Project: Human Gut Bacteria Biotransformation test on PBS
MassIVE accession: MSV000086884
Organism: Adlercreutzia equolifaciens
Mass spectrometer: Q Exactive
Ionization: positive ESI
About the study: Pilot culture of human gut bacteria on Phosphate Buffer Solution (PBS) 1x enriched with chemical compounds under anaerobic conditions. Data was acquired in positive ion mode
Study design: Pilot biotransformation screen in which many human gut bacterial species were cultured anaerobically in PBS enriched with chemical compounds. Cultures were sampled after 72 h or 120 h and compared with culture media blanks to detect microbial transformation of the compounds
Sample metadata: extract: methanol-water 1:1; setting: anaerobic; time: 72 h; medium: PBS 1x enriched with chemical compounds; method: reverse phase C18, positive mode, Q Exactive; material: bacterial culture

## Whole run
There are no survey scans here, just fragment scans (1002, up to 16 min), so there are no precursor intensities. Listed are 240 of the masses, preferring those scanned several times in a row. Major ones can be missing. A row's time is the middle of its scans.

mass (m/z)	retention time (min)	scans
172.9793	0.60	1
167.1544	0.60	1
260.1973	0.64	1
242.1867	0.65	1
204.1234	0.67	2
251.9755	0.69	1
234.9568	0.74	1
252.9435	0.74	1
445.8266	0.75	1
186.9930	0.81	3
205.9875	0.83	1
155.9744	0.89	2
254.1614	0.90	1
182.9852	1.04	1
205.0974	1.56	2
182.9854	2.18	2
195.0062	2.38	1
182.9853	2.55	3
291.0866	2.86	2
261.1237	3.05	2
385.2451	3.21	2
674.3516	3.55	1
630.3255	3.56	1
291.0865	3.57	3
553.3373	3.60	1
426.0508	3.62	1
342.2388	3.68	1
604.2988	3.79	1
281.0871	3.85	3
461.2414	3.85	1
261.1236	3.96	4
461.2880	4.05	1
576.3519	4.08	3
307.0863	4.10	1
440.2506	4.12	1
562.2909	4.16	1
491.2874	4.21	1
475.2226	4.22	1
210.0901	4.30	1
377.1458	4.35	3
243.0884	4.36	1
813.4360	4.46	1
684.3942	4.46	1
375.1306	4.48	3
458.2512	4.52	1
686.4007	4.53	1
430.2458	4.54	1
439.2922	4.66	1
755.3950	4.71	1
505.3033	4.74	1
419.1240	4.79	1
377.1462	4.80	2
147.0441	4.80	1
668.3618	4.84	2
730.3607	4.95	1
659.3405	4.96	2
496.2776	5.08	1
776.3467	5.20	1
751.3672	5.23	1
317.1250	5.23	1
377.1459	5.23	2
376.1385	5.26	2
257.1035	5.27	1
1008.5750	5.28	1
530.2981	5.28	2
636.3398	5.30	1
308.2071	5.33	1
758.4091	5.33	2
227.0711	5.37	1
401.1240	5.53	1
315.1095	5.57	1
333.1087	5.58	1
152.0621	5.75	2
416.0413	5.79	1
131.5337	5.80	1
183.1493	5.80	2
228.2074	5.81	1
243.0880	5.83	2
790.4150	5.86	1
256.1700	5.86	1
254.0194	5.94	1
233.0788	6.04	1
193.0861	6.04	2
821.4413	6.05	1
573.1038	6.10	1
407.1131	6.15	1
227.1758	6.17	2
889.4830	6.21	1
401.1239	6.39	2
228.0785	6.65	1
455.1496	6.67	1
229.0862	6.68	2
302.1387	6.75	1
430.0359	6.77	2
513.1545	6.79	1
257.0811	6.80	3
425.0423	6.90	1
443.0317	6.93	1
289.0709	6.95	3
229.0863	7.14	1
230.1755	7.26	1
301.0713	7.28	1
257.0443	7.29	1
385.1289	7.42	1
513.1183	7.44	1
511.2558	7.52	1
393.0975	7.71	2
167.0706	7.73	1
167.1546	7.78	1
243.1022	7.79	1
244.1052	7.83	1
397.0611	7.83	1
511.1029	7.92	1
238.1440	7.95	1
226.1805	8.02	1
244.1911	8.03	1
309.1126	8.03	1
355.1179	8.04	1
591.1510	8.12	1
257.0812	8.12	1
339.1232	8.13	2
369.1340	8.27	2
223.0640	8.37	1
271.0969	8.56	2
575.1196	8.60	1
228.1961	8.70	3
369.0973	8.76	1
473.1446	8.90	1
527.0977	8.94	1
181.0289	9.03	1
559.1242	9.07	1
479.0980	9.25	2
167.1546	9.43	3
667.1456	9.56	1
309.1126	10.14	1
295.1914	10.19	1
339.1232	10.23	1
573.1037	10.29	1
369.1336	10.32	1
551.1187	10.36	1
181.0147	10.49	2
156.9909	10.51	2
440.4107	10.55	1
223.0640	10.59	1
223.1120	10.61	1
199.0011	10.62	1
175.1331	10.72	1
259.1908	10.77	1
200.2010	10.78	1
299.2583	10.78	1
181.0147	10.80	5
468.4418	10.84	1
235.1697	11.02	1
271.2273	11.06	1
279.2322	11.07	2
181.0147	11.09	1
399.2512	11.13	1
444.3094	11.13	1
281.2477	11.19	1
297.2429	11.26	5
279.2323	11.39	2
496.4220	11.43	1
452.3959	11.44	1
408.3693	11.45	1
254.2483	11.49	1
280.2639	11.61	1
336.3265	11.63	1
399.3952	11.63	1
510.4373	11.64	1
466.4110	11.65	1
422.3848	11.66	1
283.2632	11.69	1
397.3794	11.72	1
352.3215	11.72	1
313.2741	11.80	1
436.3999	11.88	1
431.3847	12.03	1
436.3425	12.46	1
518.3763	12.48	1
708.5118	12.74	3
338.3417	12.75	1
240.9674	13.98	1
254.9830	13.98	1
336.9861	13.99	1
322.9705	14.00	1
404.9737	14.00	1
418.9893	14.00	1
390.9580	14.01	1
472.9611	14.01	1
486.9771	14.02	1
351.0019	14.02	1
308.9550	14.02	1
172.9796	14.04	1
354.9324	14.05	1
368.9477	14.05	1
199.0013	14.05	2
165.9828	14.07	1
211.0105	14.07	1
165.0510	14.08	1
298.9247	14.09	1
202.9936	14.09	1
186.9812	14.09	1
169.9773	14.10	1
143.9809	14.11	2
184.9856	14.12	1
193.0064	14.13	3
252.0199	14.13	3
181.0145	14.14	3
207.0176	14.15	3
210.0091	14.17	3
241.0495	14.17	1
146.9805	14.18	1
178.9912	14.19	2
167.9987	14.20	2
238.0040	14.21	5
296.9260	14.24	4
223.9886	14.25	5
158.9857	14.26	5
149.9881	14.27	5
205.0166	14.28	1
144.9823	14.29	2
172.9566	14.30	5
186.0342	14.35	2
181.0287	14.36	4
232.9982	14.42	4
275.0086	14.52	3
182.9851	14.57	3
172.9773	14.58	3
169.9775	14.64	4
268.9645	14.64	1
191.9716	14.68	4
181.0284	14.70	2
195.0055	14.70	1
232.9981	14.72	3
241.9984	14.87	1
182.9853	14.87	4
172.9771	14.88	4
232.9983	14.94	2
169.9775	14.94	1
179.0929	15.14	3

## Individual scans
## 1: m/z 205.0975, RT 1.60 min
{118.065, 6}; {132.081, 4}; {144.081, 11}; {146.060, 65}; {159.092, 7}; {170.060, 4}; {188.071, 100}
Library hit: Tryptophan; C11H12N2O2; [M+H]+; NC(Cc1c[nH]c2ccccc12)C(=O)O. The spectrum does not separate it from O=C(O)CNCc1c[nH]c2ccccc12.
Peak formulas, by exact mass:
- 188.071: C11H10NO2+
- 170.060: C11H8NO+
- 159.092: C10H11N2+
- 146.060: C9H8NO+
- 144.081: C10H10N+
- 132.081: C9H10N+
- 118.065: C8H8N+

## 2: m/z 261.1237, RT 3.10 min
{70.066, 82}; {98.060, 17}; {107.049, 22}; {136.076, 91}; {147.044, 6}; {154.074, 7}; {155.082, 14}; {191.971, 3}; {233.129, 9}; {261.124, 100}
cyclo(tyrosyl-prolyl), C14H16N2O3, [M+H]+, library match (level 2). SMILES O=C1C(Cc2ccc(O)cc2)N=C(O)C2CCCN12.
Peak formulas, by exact mass:
- 261.124: C14H17N2O3+ precursor
- 233.129: C13H17N2O2+
- 155.082: C7H11N2O2+ (piece *C1N=C(O)C2CCCN2C1=O)
- 147.044: C9H7O2+
- 136.076: C8H10NO+ tyrosine immonium
- 107.049: C7H7O+ hydroxybenzyl
- 98.060: C5H8NO+
- 70.066: C4H8N+ pyrrolinium (proline/pyrrolidine immonium)

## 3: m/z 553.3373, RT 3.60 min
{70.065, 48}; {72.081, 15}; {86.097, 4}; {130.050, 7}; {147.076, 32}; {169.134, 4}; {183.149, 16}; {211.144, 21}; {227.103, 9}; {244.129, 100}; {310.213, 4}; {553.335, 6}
Tentatively CC(C)CC(N)C(=O)N1CCCC1C(=O)NC(C(=O)N1CCCC1C(=O)NC(CCC(N)=O)C(=O)O)C(C)C or a related isomer (C26H44N6O7, [M+H]+). Estimated probability 0.55.
Peak formulas, by exact mass:
- 553.335: C26H45N6O7+ precursor
- 244.129: C10H18N3O4+
- 227.103: C10H15N2O4+
- 211.144: C11H19N2O2+
- 183.149: C10H19N2O+
- 169.134: C9H17N2O+
- 147.076: C5H11N2O3+
- 130.050: C5H8NO3+
- 86.097: C5H12N+
- 72.081: C4H10N+
- 70.065: C4H8N+

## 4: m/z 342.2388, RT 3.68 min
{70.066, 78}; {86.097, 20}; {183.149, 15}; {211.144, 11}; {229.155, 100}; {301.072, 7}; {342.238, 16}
Neutral formula C17H31N3O4 ([M+H]+); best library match diprotin A, SMILES CCC(C)C(N)C(=O)N1CCCC1C(=O)NC(C(=O)O)C(C)CC. No standard was run, so an isomer is possible.
Peak formulas, by exact mass:
- 342.238: C17H32N3O4+ precursor
- 229.155: C11H21N2O3+
- 211.144: C11H19N2O2+
- 183.149: C10H19N2O+
- 86.097: C5H12N+
- 70.066: C4H8N+

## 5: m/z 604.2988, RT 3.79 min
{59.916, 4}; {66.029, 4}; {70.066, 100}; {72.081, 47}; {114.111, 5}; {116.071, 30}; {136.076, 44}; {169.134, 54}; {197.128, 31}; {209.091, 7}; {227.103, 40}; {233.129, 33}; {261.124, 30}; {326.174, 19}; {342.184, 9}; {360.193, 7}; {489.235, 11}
Likely beta-casochemotide-1, CC(C)C(NC(=O)C1CCCN1C(=O)C(N)Cc1ccc(O)cc1)C(=O)NC(CCC(=O)O)C(=O)N1CCCC1C(=O)O or a close isomer (C29H41N5O9, [M+H]+). Estimated probability 0.76.
Peak formulas, by exact mass:
- 489.235: C24H33N4O7+
- 261.124: C14H17N2O3+
- 233.129: C13H17N2O2+
- 227.103: C10H15N2O4+
- 209.091: C10H13N2O3+
- 197.128: C10H17N2O2+
- 169.134: C9H17N2O+
- 136.076: C8H10NO+
- 116.071: C5H10NO2+
- 72.081: C4H10N+
- 70.066: C4H8N+

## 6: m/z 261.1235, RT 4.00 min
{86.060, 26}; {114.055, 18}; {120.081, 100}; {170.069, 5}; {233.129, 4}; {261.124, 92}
Formula C14H16N2O3, ion [M+H]+. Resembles cyclo(Phe-4-Hyp) (O=C1NC(Cc2ccccc2)C(=O)N2CC(O)CC12) but not peak for peak; possibly an isomer.
Peak formulas, by exact mass:
- 261.124: C14H17N2O3+ precursor
- 233.129: C13H17N2O2+
- 120.081: C8H10N+
- 114.055: C5H8NO2+

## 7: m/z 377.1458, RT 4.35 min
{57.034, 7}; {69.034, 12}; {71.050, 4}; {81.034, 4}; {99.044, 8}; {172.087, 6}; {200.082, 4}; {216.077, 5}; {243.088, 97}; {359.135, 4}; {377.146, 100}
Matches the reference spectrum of Riboflavin. Formula C17H20N4O6, ion [M+H]+, structure Cc1cc2nc3c(=O)[nH]c(=O)nc-3n(CC(O)C(O)C(O)CO)c2cc1C. No standard was run, so an isomer is possible.
Peak formulas, by exact mass:
- 377.146: C17H21N4O6+ precursor
- 359.135: C17H19N4O5+
- 243.088: C12H11N4O2+ (piece *n1c2nc(=O)[nH]c(=O)c-2nc2cc(C)c(C)cc21)
- 216.077: C11H10N3O2+
- 200.082: C11H10N3O+
- 172.087: C10H10N3+
- 99.044: C5H7O2+
- 81.034: C5H5O+
- 71.050: C4H7O+
- 69.034: C4H5O+
- 57.034: C3H5O+

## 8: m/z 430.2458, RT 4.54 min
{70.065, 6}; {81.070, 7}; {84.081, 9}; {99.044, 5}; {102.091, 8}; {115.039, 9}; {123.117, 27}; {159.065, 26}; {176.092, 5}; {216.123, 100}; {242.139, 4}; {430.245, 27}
[M+H]+ of C21H35NO8, probably COC(=O)CCC(=O)OCCN1C(C)(C)CC(OC(=O)CCC(=O)OC)CC1(C)C. Estimated probability 0.77.
Structure candidates for C21H35NO8 [M+H]+, most likely first:
- COC(=O)CCC(=O)OCCN1C(C)(C)CC(OC(=O)CCC(=O)OC)CC1(C)C 0.77
- not listed 0.23
Peak formulas, by exact mass:
- 430.245: C21H36NO8+ precursor
- 242.139: C12H20NO4+
- 216.123: C10H18NO4+
- 176.092: C7H14NO4+
- 159.065: C7H11O4+ (piece *CCOC(=O)CCC(=O)OC)
- 123.117: C9H15+
- 115.039: C5H7O3+ (piece *C(=O)CCC(=O)OC)
- 102.091: C5H12NO+
- 99.044: C5H7O2+
- 84.081: C5H10N+ tetrahydropyridinium (piperidine type)
- 81.070: C6H9+
- 70.065: C4H8N+

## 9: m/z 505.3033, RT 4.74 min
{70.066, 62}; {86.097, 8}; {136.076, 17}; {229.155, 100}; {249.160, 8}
Tentatively CCC(C)C(NC(=O)C1CCCN1C(=O)C(NC(=O)C(N)Cc1ccc(O)cc1)C(C)CC)C(=O)O or a related isomer (C26H40N4O6, [M+H]+). Estimated probability 0.53.
Peak formulas, by exact mass:
- 249.160: C14H21N2O2+
- 229.155: C11H21N2O3+
- 136.076: C8H10NO+
- 86.097: C5H12N+
- 70.066: C4H8N+

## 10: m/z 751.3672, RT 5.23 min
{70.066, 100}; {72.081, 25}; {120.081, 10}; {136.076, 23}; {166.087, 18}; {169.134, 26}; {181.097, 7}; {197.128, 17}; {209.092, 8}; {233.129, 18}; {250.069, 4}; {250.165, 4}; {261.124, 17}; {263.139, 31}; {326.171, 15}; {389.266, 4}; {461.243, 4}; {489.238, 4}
Tentatively CC(C)C(NC(=O)C1CCCN1C(=O)C(N)Cc1ccc(O)cc1)C(=O)NC(CCC(=O)O)C(=O)N1CCCC1C(=O)NC(Cc1ccccc1)C(=O)O or a related isomer (C38H50N6O10, [M+H]+). Estimated probability 0.63. Class: Carboxylic acids and derivatives.
Peak formulas, by exact mass:
- 326.171: C15H24N3O5+
- 263.139: C14H19N2O3+
- 261.124: C14H17N2O3+
- 233.129: C13H17N2O2+
- 209.092: C10H13N2O3+
- 197.128: C10H17N2O2+
- 181.097: C9H13N2O2+
- 169.134: C9H17N2O+
- 166.087: C9H12NO2+
- 136.076: C8H10NO+
- 120.081: C8H10N+
- 72.081: C4H10N+
- 70.066: C4H8N+

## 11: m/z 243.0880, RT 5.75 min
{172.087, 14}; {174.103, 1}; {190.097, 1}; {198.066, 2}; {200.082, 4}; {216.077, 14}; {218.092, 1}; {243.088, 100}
Neutral formula C12H10N4O2 ([M+H]+); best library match lumichrome, SMILES Cc1cc2nc3nc(O)nc(O)c3nc2cc1C.
Peak formulas, by exact mass:
- 243.088: C12H11N4O2+ precursor
- 216.077: C11H10N3O2+
- 200.082: C11H10N3O+
- 198.066: C11H8N3O+
- 172.087: C10H10N3+

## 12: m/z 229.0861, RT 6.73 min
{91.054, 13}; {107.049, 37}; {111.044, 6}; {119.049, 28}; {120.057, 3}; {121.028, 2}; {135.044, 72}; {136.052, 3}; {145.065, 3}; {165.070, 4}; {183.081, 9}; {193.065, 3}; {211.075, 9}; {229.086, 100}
[M+H]+ of C14H12O3, probably O=C1C=C(C=Cc2ccc(O)cc2)C=C(O)C1. Estimated probability 0.75. Class: Stilbenes.
Structure candidates for C14H12O3 [M+H]+, most likely first:
- O=C1C=C(C=Cc2ccc(O)cc2)C=C(O)C1 0.75
- not listed 0.25
Peak formulas, by exact mass:
- 229.086: C14H13O3+ precursor
- 211.075: C14H11O2+
- 183.081: C13H11O+
- 165.070: C13H9+
- 145.065: C10H9O+
- 135.044: C8H7O2+ (piece *C=CC1=CC(=O)CC(O)=C1)
- 119.049: C8H7O+ (piece *C=Cc1ccc(O)cc1)
- 111.044: C6H7O2+ (piece *C1=CC(=O)CC(O)=C1)
- 107.049: C7H7O+
- 91.054: C7H7+ benzyl/tropylium

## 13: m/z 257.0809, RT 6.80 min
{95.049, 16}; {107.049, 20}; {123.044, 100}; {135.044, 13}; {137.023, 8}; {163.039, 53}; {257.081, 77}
Dihydrodaidzein, C15H12O4, [M+H]+, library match (level 2). SMILES O=C1c2ccc(O)cc2OCC1c1ccc(O)cc1 No standard was run, so an isomer is possible.
Peak formulas, by exact mass:
- 257.081: C15H13O4+ precursor
- 163.039: C9H7O3+ (piece *C1COc2cc(O)ccc2C1=O)
- 137.023: C7H5O3+
- 135.044: C8H7O2+
- 123.044: C7H7O2+
- 107.049: C7H7O+
- 95.049: C6H7O+ (piece *c1ccc(O)cc1)

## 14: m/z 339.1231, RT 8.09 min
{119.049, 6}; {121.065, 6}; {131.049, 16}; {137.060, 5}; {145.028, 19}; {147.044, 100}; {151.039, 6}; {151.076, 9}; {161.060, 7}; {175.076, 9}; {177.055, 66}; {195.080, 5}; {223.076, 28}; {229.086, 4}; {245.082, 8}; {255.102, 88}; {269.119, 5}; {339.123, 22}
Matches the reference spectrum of Demethoxycurcumin. Formula C20H18O5, ion [M+H]+, structure C(=CC(=O)CC(=O)C=Cc1ccc(O)cc1)c1ccc(O)c(OC)c1.
Peak formulas, by exact mass:
- 339.123: C20H19O5+ precursor
- 255.102: C16H15O3+
- 229.086: C14H13O3+
- 223.076: C15H11O2+
- 195.080: C14H11O+
- 177.055: C10H9O3+ feruloyl acylium
- 175.076: C11H11O2+
- 161.060: C10H9O2+ (piece *CC(=O)C=Cc1ccc(O)cc1)
- 151.076: C9H11O2+
- 151.039: C8H7O3+
- 147.044: C9H7O2+ coumaroyl acylium
- 145.028: C9H5O2+
- 137.060: C8H9O2+
- 131.049: C9H7O+
- 121.065: C8H9O+ (piece *C=Cc1ccc(O)cc1)
- 119.049: C8H7O+ (piece *C=Cc1ccc(O)cc1)

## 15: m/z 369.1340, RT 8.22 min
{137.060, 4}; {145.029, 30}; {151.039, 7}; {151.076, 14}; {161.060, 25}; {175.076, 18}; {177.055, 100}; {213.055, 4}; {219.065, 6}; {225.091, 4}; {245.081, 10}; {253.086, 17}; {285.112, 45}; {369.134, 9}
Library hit: curcumin; C21H20O6; [M+H]+; COc1cc(C=CC(=O)CC(=O)C=Cc2ccc(O)c(OC)c2)ccc1O. Ambiguous: COc1ccc(C=CC(=O)CC(=O)C=Cc2cccc(O)c2OC)cc1O fits too.
Peak formulas, by exact mass:
- 369.134: C21H21O6+ precursor
- 285.112: C17H17O4+
- 253.086: C16H13O3+
- 245.081: C14H13O4+
- 225.091: C15H13O2+
- 219.065: C12H11O4+
- 213.055: C13H9O3+
- 177.055: C10H9O3+
- 175.076: C11H11O2+
- 161.060: C10H9O2+
- 151.076: C9H11O2+
- 151.039: C8H7O3+
- 145.029: C9H5O2+
- 137.060: C8H9O2+

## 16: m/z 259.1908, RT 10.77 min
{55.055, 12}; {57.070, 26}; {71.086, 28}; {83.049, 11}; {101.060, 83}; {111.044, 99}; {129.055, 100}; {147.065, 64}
Likely Mono(2-ethylhexyl) adipate, CCCCC(CC)COC(=O)CCCCC(=O)O or a close isomer (C14H26O4, [M+H]+). Estimated probability 0.83. Class: Fatty Acyls.
Structure candidates for C14H26O4 [M+H]+, most likely first:
- Mono(2-ethylhexyl) adipate, CCCCC(CC)COC(=O)CCCCC(=O)O 0.40
- Diisobutyl adipate, CC(C)COC(=O)CCCCC(=O)OCC(C)C 0.04
- not listed 0.56
Peak formulas, by exact mass:
- 147.065: C6H11O4+
- 129.055: C6H9O3+
- 111.044: C6H7O2+
- 101.060: C5H9O2+
- 83.049: C5H7O+
- 71.086: C5H11+
- 57.070: C4H9+
- 55.055: C4H7+

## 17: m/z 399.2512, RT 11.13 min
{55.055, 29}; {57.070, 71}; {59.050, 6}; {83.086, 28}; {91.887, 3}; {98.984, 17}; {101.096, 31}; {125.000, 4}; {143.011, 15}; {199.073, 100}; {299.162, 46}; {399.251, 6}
Best structure, with high confidence: Tri(butoxyethyl)phosphate, CCCCOCCOP(=O)(OCCOCCCC)OCCOCCCC (C18H39O7P, [M+H]+). Estimated probability 0.97.
Structure candidates for C18H39O7P [M+H]+, most likely first:
- Tri(butoxyethyl)phosphate, CCCCOCCOP(=O)(OCCOCCCC)OCCOCCCC 0.97
- not listed 0.03
Peak formulas, by exact mass:
- 399.251: C18H40O7P+ precursor
- 299.162: C12H28O6P+ (piece *OP(=O)(OCCOCCCC)OCCOCCCC)
- 199.073: C6H16O5P+
- 143.011: C2H8O5P+
- 125.000: C2H6O4P+
- 101.096: C6H13O+ (piece *CCOCCCC)
- 98.984: H4O4P+
- 83.086: C6H11+
- 59.050: C3H7O+
- 57.070: C4H9+ (piece *CCCC)
- 55.055: C4H7+

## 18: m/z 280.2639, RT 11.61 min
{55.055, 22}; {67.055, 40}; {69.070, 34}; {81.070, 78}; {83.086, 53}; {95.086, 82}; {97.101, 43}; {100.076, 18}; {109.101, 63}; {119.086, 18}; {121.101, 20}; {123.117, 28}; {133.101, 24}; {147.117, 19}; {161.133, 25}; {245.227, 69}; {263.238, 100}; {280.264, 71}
Tentatively the lipid FA 18:2 amide (C18H33NO, [M+H]+). Estimated probability 0.66.
Peak formulas, by exact mass:
- 280.264: C18H34NO+ precursor
- 263.238: C18H31O+
- 245.227: C18H29+
- 147.117: C11H15+
- 133.101: C10H13+
- 123.117: C9H15+
- 121.101: C9H13+
- 119.086: C9H11+
- 109.101: C8H13+
- 100.076: C5H10NO+
- 97.101: C7H13+
- 95.086: C7H11+
- 83.086: C6H11+
- 81.070: C6H9+
- 69.070: C5H9+
- 67.055: C5H7+
- 55.055: C4H7+

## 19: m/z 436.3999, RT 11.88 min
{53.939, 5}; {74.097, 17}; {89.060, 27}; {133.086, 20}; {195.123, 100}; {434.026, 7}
Tentatively 2-[2-[2-(2-hexadecoxyethoxy)ethoxy]ethoxy]ethanol, CCCCCCCCCCCCCCCCOCCOCCOCCOCCO or a related isomer (C24H50O5, [M+NH4]+). Estimated probability 0.51. Class: Organooxygen compounds.
Peak formulas, by exact mass:
- 195.123: C8H19O5+

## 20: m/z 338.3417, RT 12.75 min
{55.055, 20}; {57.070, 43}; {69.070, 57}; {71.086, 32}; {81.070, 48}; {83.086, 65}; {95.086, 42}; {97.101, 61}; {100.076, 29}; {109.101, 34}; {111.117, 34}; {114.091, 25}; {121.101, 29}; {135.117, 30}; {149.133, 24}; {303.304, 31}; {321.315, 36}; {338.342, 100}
[M+H]+ of FA 22:1 amide, C22H43NO; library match, given at the level the spectrum supports.
Peak formulas, by exact mass:
- 338.342: C22H44NO+ precursor
- 321.315: C22H41O+
- 303.304: C22H39+
- 149.133: C11H17+
- 135.117: C10H15+
- 121.101: C9H13+
- 114.091: C6H12NO+
- 111.117: C8H15+
- 109.101: C8H13+
- 100.076: C5H10NO+
- 97.101: C7H13+
- 95.086: C7H11+
- 83.086: C6H11+
- 81.070: C6H9+
- 71.086: C5H11+
- 69.070: C5H9+
- 57.070: C4H9+
- 55.055: C4H7+

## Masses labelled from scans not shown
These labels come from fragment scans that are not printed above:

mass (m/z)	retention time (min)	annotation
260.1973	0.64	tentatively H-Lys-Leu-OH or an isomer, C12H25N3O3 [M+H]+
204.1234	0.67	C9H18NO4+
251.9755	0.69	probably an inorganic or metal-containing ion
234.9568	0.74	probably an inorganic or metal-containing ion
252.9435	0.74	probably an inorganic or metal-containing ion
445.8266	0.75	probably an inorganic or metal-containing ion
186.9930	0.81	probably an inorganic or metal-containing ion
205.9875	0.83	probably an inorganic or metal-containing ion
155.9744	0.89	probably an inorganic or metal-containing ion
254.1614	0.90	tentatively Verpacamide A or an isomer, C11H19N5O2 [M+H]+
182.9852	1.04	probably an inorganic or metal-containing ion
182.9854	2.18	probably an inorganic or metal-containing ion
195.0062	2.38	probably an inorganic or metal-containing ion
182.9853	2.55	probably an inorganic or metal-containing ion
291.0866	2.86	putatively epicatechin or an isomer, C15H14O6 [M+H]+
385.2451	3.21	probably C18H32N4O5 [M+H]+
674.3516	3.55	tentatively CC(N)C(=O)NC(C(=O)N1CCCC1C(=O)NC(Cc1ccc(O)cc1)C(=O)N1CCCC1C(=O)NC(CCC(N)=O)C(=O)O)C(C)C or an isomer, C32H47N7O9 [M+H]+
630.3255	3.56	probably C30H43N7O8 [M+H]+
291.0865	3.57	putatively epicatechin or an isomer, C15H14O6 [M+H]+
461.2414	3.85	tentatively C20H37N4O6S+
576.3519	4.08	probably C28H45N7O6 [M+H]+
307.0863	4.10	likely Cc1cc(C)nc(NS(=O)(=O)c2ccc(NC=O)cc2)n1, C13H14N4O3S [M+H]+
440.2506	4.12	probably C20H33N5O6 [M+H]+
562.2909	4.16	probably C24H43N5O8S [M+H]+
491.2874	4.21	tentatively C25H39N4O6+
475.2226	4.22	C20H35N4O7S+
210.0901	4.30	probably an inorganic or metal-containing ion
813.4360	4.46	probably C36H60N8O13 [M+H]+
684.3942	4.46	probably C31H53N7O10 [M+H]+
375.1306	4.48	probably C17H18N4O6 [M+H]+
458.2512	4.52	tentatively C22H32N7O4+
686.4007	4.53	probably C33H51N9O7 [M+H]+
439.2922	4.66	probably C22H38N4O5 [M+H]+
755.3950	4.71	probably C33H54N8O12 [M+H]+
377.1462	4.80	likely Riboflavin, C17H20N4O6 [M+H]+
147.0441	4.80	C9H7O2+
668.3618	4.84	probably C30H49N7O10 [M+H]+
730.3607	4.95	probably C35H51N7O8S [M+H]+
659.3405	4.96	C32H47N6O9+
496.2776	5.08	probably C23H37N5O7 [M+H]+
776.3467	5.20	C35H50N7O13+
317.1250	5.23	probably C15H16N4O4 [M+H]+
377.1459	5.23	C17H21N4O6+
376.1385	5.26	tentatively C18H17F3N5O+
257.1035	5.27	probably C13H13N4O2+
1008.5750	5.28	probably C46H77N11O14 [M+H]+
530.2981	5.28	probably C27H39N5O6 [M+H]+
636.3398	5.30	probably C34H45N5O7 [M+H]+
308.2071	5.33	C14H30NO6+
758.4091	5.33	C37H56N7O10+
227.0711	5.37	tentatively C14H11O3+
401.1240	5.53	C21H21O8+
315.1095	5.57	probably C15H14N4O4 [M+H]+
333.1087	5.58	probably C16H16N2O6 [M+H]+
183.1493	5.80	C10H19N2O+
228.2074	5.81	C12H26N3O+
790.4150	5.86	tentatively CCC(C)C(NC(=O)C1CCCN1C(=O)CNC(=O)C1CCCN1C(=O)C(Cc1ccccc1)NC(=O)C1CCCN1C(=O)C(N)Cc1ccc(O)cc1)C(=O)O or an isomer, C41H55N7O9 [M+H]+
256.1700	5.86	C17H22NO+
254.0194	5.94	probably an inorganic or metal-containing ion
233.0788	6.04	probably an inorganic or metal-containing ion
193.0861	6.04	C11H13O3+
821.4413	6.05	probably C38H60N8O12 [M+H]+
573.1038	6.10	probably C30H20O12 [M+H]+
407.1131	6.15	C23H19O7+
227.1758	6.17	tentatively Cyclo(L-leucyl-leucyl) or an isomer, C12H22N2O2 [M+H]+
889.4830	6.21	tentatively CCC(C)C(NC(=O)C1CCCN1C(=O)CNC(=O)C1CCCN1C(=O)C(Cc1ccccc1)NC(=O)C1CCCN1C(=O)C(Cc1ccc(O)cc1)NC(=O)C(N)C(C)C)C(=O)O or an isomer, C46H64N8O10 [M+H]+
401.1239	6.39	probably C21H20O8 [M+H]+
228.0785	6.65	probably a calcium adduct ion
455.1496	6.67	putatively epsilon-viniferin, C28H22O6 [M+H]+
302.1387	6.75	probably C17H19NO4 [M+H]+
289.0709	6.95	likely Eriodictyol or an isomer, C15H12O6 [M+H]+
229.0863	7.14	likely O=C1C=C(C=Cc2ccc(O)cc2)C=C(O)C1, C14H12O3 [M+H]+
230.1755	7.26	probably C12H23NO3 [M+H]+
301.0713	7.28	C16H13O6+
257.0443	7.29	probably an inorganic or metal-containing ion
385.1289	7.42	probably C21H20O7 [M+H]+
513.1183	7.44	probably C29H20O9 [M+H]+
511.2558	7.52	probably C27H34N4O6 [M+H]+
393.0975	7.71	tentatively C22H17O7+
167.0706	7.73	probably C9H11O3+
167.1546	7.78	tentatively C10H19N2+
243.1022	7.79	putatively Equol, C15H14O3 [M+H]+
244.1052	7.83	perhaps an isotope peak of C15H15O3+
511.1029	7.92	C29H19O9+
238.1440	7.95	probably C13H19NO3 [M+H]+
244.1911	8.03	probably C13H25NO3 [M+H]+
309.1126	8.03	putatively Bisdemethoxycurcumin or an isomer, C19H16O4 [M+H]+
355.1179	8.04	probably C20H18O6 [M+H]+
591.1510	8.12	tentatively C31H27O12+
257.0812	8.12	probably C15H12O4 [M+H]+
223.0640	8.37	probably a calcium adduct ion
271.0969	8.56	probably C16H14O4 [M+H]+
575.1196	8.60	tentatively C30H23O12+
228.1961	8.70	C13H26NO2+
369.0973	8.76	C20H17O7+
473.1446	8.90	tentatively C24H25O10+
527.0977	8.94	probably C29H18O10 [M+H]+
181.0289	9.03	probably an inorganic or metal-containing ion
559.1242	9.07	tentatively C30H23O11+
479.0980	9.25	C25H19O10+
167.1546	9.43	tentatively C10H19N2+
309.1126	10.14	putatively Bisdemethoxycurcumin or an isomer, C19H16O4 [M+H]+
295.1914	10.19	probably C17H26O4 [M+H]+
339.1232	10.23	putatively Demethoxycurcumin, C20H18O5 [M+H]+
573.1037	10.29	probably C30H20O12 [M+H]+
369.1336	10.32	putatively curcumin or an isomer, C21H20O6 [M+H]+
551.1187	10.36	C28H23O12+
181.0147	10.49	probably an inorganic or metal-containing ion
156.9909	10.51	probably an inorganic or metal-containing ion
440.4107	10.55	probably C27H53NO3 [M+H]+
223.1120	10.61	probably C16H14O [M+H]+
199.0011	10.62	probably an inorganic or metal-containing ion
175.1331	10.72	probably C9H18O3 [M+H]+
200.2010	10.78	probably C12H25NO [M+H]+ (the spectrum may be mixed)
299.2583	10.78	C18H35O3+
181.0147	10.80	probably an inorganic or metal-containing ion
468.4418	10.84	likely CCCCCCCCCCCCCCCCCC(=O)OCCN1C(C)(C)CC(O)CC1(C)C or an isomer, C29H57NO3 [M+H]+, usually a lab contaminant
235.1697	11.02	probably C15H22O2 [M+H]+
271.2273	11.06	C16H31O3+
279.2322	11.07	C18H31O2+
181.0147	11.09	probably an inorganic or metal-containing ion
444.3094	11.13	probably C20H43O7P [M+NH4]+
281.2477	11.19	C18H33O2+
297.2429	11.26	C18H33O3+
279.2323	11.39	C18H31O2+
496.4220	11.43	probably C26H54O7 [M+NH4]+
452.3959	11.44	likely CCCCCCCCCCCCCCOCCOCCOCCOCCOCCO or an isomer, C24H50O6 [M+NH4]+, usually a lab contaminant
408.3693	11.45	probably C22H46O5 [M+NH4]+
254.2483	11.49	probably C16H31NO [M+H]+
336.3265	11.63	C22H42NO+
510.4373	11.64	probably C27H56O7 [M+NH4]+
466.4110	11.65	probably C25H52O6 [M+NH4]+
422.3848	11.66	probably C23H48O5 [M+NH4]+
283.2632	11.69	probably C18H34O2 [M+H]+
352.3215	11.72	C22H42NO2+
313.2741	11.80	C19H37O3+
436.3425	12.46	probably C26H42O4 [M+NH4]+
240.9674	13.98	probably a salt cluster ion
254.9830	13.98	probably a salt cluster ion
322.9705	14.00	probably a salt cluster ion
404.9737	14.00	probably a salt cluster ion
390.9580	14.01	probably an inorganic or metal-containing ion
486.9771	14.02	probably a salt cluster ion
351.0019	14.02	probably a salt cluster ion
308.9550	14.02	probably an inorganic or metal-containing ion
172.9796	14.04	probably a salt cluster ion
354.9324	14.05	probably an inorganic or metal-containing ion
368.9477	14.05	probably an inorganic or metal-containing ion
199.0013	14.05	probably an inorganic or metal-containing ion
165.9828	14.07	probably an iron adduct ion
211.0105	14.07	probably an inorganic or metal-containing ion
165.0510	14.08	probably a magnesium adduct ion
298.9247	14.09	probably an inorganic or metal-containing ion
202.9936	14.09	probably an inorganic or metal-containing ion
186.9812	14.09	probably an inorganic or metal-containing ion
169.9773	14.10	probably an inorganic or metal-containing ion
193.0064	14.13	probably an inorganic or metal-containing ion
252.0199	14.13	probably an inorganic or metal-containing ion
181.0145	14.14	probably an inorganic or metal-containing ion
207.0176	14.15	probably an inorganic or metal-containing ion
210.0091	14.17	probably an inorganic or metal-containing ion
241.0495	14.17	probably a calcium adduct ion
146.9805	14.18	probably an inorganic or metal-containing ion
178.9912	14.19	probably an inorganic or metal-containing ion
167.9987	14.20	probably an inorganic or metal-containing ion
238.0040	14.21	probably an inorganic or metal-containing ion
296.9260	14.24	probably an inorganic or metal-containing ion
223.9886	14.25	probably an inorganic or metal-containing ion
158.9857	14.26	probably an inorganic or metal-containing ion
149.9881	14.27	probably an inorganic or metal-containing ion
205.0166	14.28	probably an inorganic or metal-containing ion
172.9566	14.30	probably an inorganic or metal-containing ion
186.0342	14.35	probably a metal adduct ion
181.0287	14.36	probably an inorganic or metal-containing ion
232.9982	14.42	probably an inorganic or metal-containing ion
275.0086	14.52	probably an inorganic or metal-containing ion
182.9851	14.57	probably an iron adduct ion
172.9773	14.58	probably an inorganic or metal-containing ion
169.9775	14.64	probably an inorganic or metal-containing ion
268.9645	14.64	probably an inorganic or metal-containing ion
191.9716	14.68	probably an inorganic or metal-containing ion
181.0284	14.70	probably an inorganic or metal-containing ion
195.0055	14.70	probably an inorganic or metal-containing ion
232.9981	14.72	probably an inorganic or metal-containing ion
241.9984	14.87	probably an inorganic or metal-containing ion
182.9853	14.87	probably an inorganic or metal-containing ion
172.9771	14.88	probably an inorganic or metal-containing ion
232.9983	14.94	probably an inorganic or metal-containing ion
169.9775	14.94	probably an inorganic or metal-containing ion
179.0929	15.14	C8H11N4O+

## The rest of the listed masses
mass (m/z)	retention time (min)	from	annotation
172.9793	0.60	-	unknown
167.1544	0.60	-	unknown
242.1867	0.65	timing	probably [M+H-H2O]+ of the molecule that gives 260.1973 (tentatively H-Lys-Leu-OH or an isomer)
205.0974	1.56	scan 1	putatively Tryptophan or an isomer, C11H12N2O2 [M+H]+
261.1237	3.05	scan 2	putatively cyclo(tyrosyl-prolyl), C14H16N2O3 [M+H]+
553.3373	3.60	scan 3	tentatively CC(C)CC(N)C(=O)N1CCCC1C(=O)NC(C(=O)N1CCCC1C(=O)NC(CCC(N)=O)C(=O)O)C(C)C or an isomer, C26H44N6O7 [M+H]+
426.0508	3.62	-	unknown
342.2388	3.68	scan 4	putatively diprotin A or an isomer, C17H31N3O4 [M+H]+
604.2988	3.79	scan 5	likely beta-casochemotide-1 or an isomer, C29H41N5O9 [M+H]+
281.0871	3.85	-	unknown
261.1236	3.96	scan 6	tentatively cyclo(Phe-4-Hyp) or an isomer, C14H16N2O3 [M+H]+
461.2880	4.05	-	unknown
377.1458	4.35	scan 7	putatively Riboflavin, C17H20N4O6 [M+H]+
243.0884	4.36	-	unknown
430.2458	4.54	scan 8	likely COC(=O)CCC(=O)OCCN1C(C)(C)CC(OC(=O)CCC(=O)OC)CC1(C)C, C21H35NO8 [M+H]+, usually a lab contaminant
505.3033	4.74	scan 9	tentatively CCC(C)C(NC(=O)C1CCCN1C(=O)C(NC(=O)C(N)Cc1ccc(O)cc1)C(C)CC)C(=O)O or an isomer, C26H40N4O6 [M+H]+
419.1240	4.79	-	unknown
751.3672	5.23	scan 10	tentatively CC(C)C(NC(=O)C1CCCN1C(=O)C(N)Cc1ccc(O)cc1)C(=O)NC(CCC(=O)O)C(=O)N1CCCC1C(=O)NC(Cc1ccccc1)C(=O)O or an isomer, C38H50N6O10 [M+H]+
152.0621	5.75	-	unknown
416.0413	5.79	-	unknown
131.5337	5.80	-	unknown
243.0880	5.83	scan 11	putatively lumichrome, C12H10N4O2 [M+H]+
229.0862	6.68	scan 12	likely O=C1C=C(C=Cc2ccc(O)cc2)C=C(O)C1, C14H12O3 [M+H]+
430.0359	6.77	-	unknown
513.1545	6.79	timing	probably [2M+H]+ of the molecule that gives 257.0811 (putatively Dihydrodaidzein)
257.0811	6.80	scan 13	putatively Dihydrodaidzein, C15H12O4 [M+H]+
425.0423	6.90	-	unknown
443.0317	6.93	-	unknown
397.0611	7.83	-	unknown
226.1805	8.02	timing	probably [M+H-H2O]+ of the molecule that gives 244.1911 (C13H25NO3)
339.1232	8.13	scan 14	putatively Demethoxycurcumin, C20H18O5 [M+H]+
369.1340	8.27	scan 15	putatively curcumin or an isomer, C21H20O6 [M+H]+
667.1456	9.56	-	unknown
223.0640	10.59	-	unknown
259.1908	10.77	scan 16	likely Mono(2-ethylhexyl) adipate or an isomer, C14H26O4 [M+H]+, usually a lab contaminant
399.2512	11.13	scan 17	Tri(butoxyethyl)phosphate, C18H39O7P [M+H]+, usually a lab contaminant
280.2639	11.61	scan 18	tentatively FA 18:2 amide, C18H33NO [M+H]+
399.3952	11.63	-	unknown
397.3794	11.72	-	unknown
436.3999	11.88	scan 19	tentatively 2-[2-[2-(2-hexadecoxyethoxy)ethoxy]ethoxy]ethanol or an isomer, C24H50O5 [M+NH4]+, usually a lab contaminant
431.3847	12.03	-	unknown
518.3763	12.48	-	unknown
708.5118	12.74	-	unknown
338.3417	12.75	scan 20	putatively FA 22:1 amide, C22H43NO [M+H]+, usually a lab contaminant
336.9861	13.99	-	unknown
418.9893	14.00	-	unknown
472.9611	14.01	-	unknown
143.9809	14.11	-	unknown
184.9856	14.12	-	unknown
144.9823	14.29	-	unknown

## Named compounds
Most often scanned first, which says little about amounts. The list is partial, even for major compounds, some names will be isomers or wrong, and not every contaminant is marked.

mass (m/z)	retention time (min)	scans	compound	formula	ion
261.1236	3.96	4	tentatively cyclo(Phe-4-Hyp) or an isomer	C14H16N2O3	[M+H]+
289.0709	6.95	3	likely Eriodictyol or an isomer	C15H12O6	[M+H]+
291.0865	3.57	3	putatively epicatechin or an isomer	C15H14O6	[M+H]+
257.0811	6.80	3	putatively Dihydrodaidzein	C15H12O4	[M+H]+
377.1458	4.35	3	putatively Riboflavin	C17H20N4O6	[M+H]+
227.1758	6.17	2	tentatively Cyclo(L-leucyl-leucyl) or an isomer	C12H22N2O2	[M+H]+
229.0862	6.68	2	likely O=C1C=C(C=Cc2ccc(O)cc2)C=C(O)C1	C14H12O3	[M+H]+
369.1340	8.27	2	putatively curcumin or an isomer	C21H20O6	[M+H]+
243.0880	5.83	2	putatively lumichrome	C12H10N4O2	[M+H]+
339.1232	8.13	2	putatively Demethoxycurcumin	C20H18O5	[M+H]+
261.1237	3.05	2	putatively cyclo(tyrosyl-prolyl)	C14H16N2O3	[M+H]+
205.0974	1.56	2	putatively Tryptophan or an isomer	C11H12N2O2	[M+H]+
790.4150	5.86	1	tentatively CCC(C)C(NC(=O)C1CCCN1C(=O)CNC(=O)C1CCCN1C(=O)C(Cc1ccccc1)NC(=O)C1CCCN1C(=O)C(N)Cc1ccc(O)cc1)C(=O)O or an isomer	C41H55N7O9	[M+H]+
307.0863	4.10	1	likely Cc1cc(C)nc(NS(=O)(=O)c2ccc(NC=O)cc2)n1	C13H14N4O3S	[M+H]+
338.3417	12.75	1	putatively FA 22:1 amide, usually a lab contaminant	C22H43NO	[M+H]+
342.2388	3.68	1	putatively diprotin A or an isomer	C17H31N3O4	[M+H]+
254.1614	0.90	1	tentatively Verpacamide A or an isomer	C11H19N5O2	[M+H]+
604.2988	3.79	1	likely beta-casochemotide-1 or an isomer	C29H41N5O9	[M+H]+
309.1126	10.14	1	putatively Bisdemethoxycurcumin or an isomer	C19H16O4	[M+H]+
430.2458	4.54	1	likely COC(=O)CCC(=O)OCCN1C(C)(C)CC(OC(=O)CCC(=O)OC)CC1(C)C, usually a lab contaminant	C21H35NO8	[M+H]+
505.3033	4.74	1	tentatively CCC(C)C(NC(=O)C1CCCN1C(=O)C(NC(=O)C(N)Cc1ccc(O)cc1)C(C)CC)C(=O)O or an isomer	C26H40N4O6	[M+H]+
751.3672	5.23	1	tentatively CC(C)C(NC(=O)C1CCCN1C(=O)C(N)Cc1ccc(O)cc1)C(=O)NC(CCC(=O)O)C(=O)N1CCCC1C(=O)NC(Cc1ccccc1)C(=O)O or an isomer	C38H50N6O10	[M+H]+
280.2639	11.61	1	tentatively FA 18:2 amide	C18H33NO	[M+H]+
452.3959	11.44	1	likely CCCCCCCCCCCCCCOCCOCCOCCOCCOCCO or an isomer, usually a lab contaminant	C24H50O6	[M+NH4]+
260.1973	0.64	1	tentatively H-Lys-Leu-OH or an isomer	C12H25N3O3	[M+H]+
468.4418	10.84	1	likely CCCCCCCCCCCCCCCCCC(=O)OCCN1C(C)(C)CC(O)CC1(C)C or an isomer, usually a lab contaminant	C29H57NO3	[M+H]+
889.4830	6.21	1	tentatively CCC(C)C(NC(=O)C1CCCN1C(=O)CNC(=O)C1CCCN1C(=O)C(Cc1ccccc1)NC(=O)C1CCCN1C(=O)C(Cc1ccc(O)cc1)NC(=O)C(N)C(C)C)C(=O)O or an isomer	C46H64N8O10	[M+H]+
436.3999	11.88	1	tentatively 2-[2-[2-(2-hexadecoxyethoxy)ethoxy]ethoxy]ethanol or an isomer, usually a lab contaminant	C24H50O5	[M+NH4]+
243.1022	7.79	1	putatively Equol	C15H14O3	[M+H]+
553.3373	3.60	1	tentatively CC(C)CC(N)C(=O)N1CCCC1C(=O)NC(C(=O)N1CCCC1C(=O)NC(CCC(N)=O)C(=O)O)C(C)C or an isomer	C26H44N6O7	[M+H]+
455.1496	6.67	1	putatively epsilon-viniferin	C28H22O6	[M+H]+
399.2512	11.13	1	Tri(butoxyethyl)phosphate, usually a lab contaminant	C18H39O7P	[M+H]+
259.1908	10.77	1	likely Mono(2-ethylhexyl) adipate or an isomer, usually a lab contaminant	C14H26O4	[M+H]+
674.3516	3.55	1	tentatively CC(N)C(=O)NC(C(=O)N1CCCC1C(=O)NC(Cc1ccc(O)cc1)C(=O)N1CCCC1C(=O)NC(CCC(N)=O)C(=O)O)C(C)C or an isomer	C32H47N7O9	[M+H]+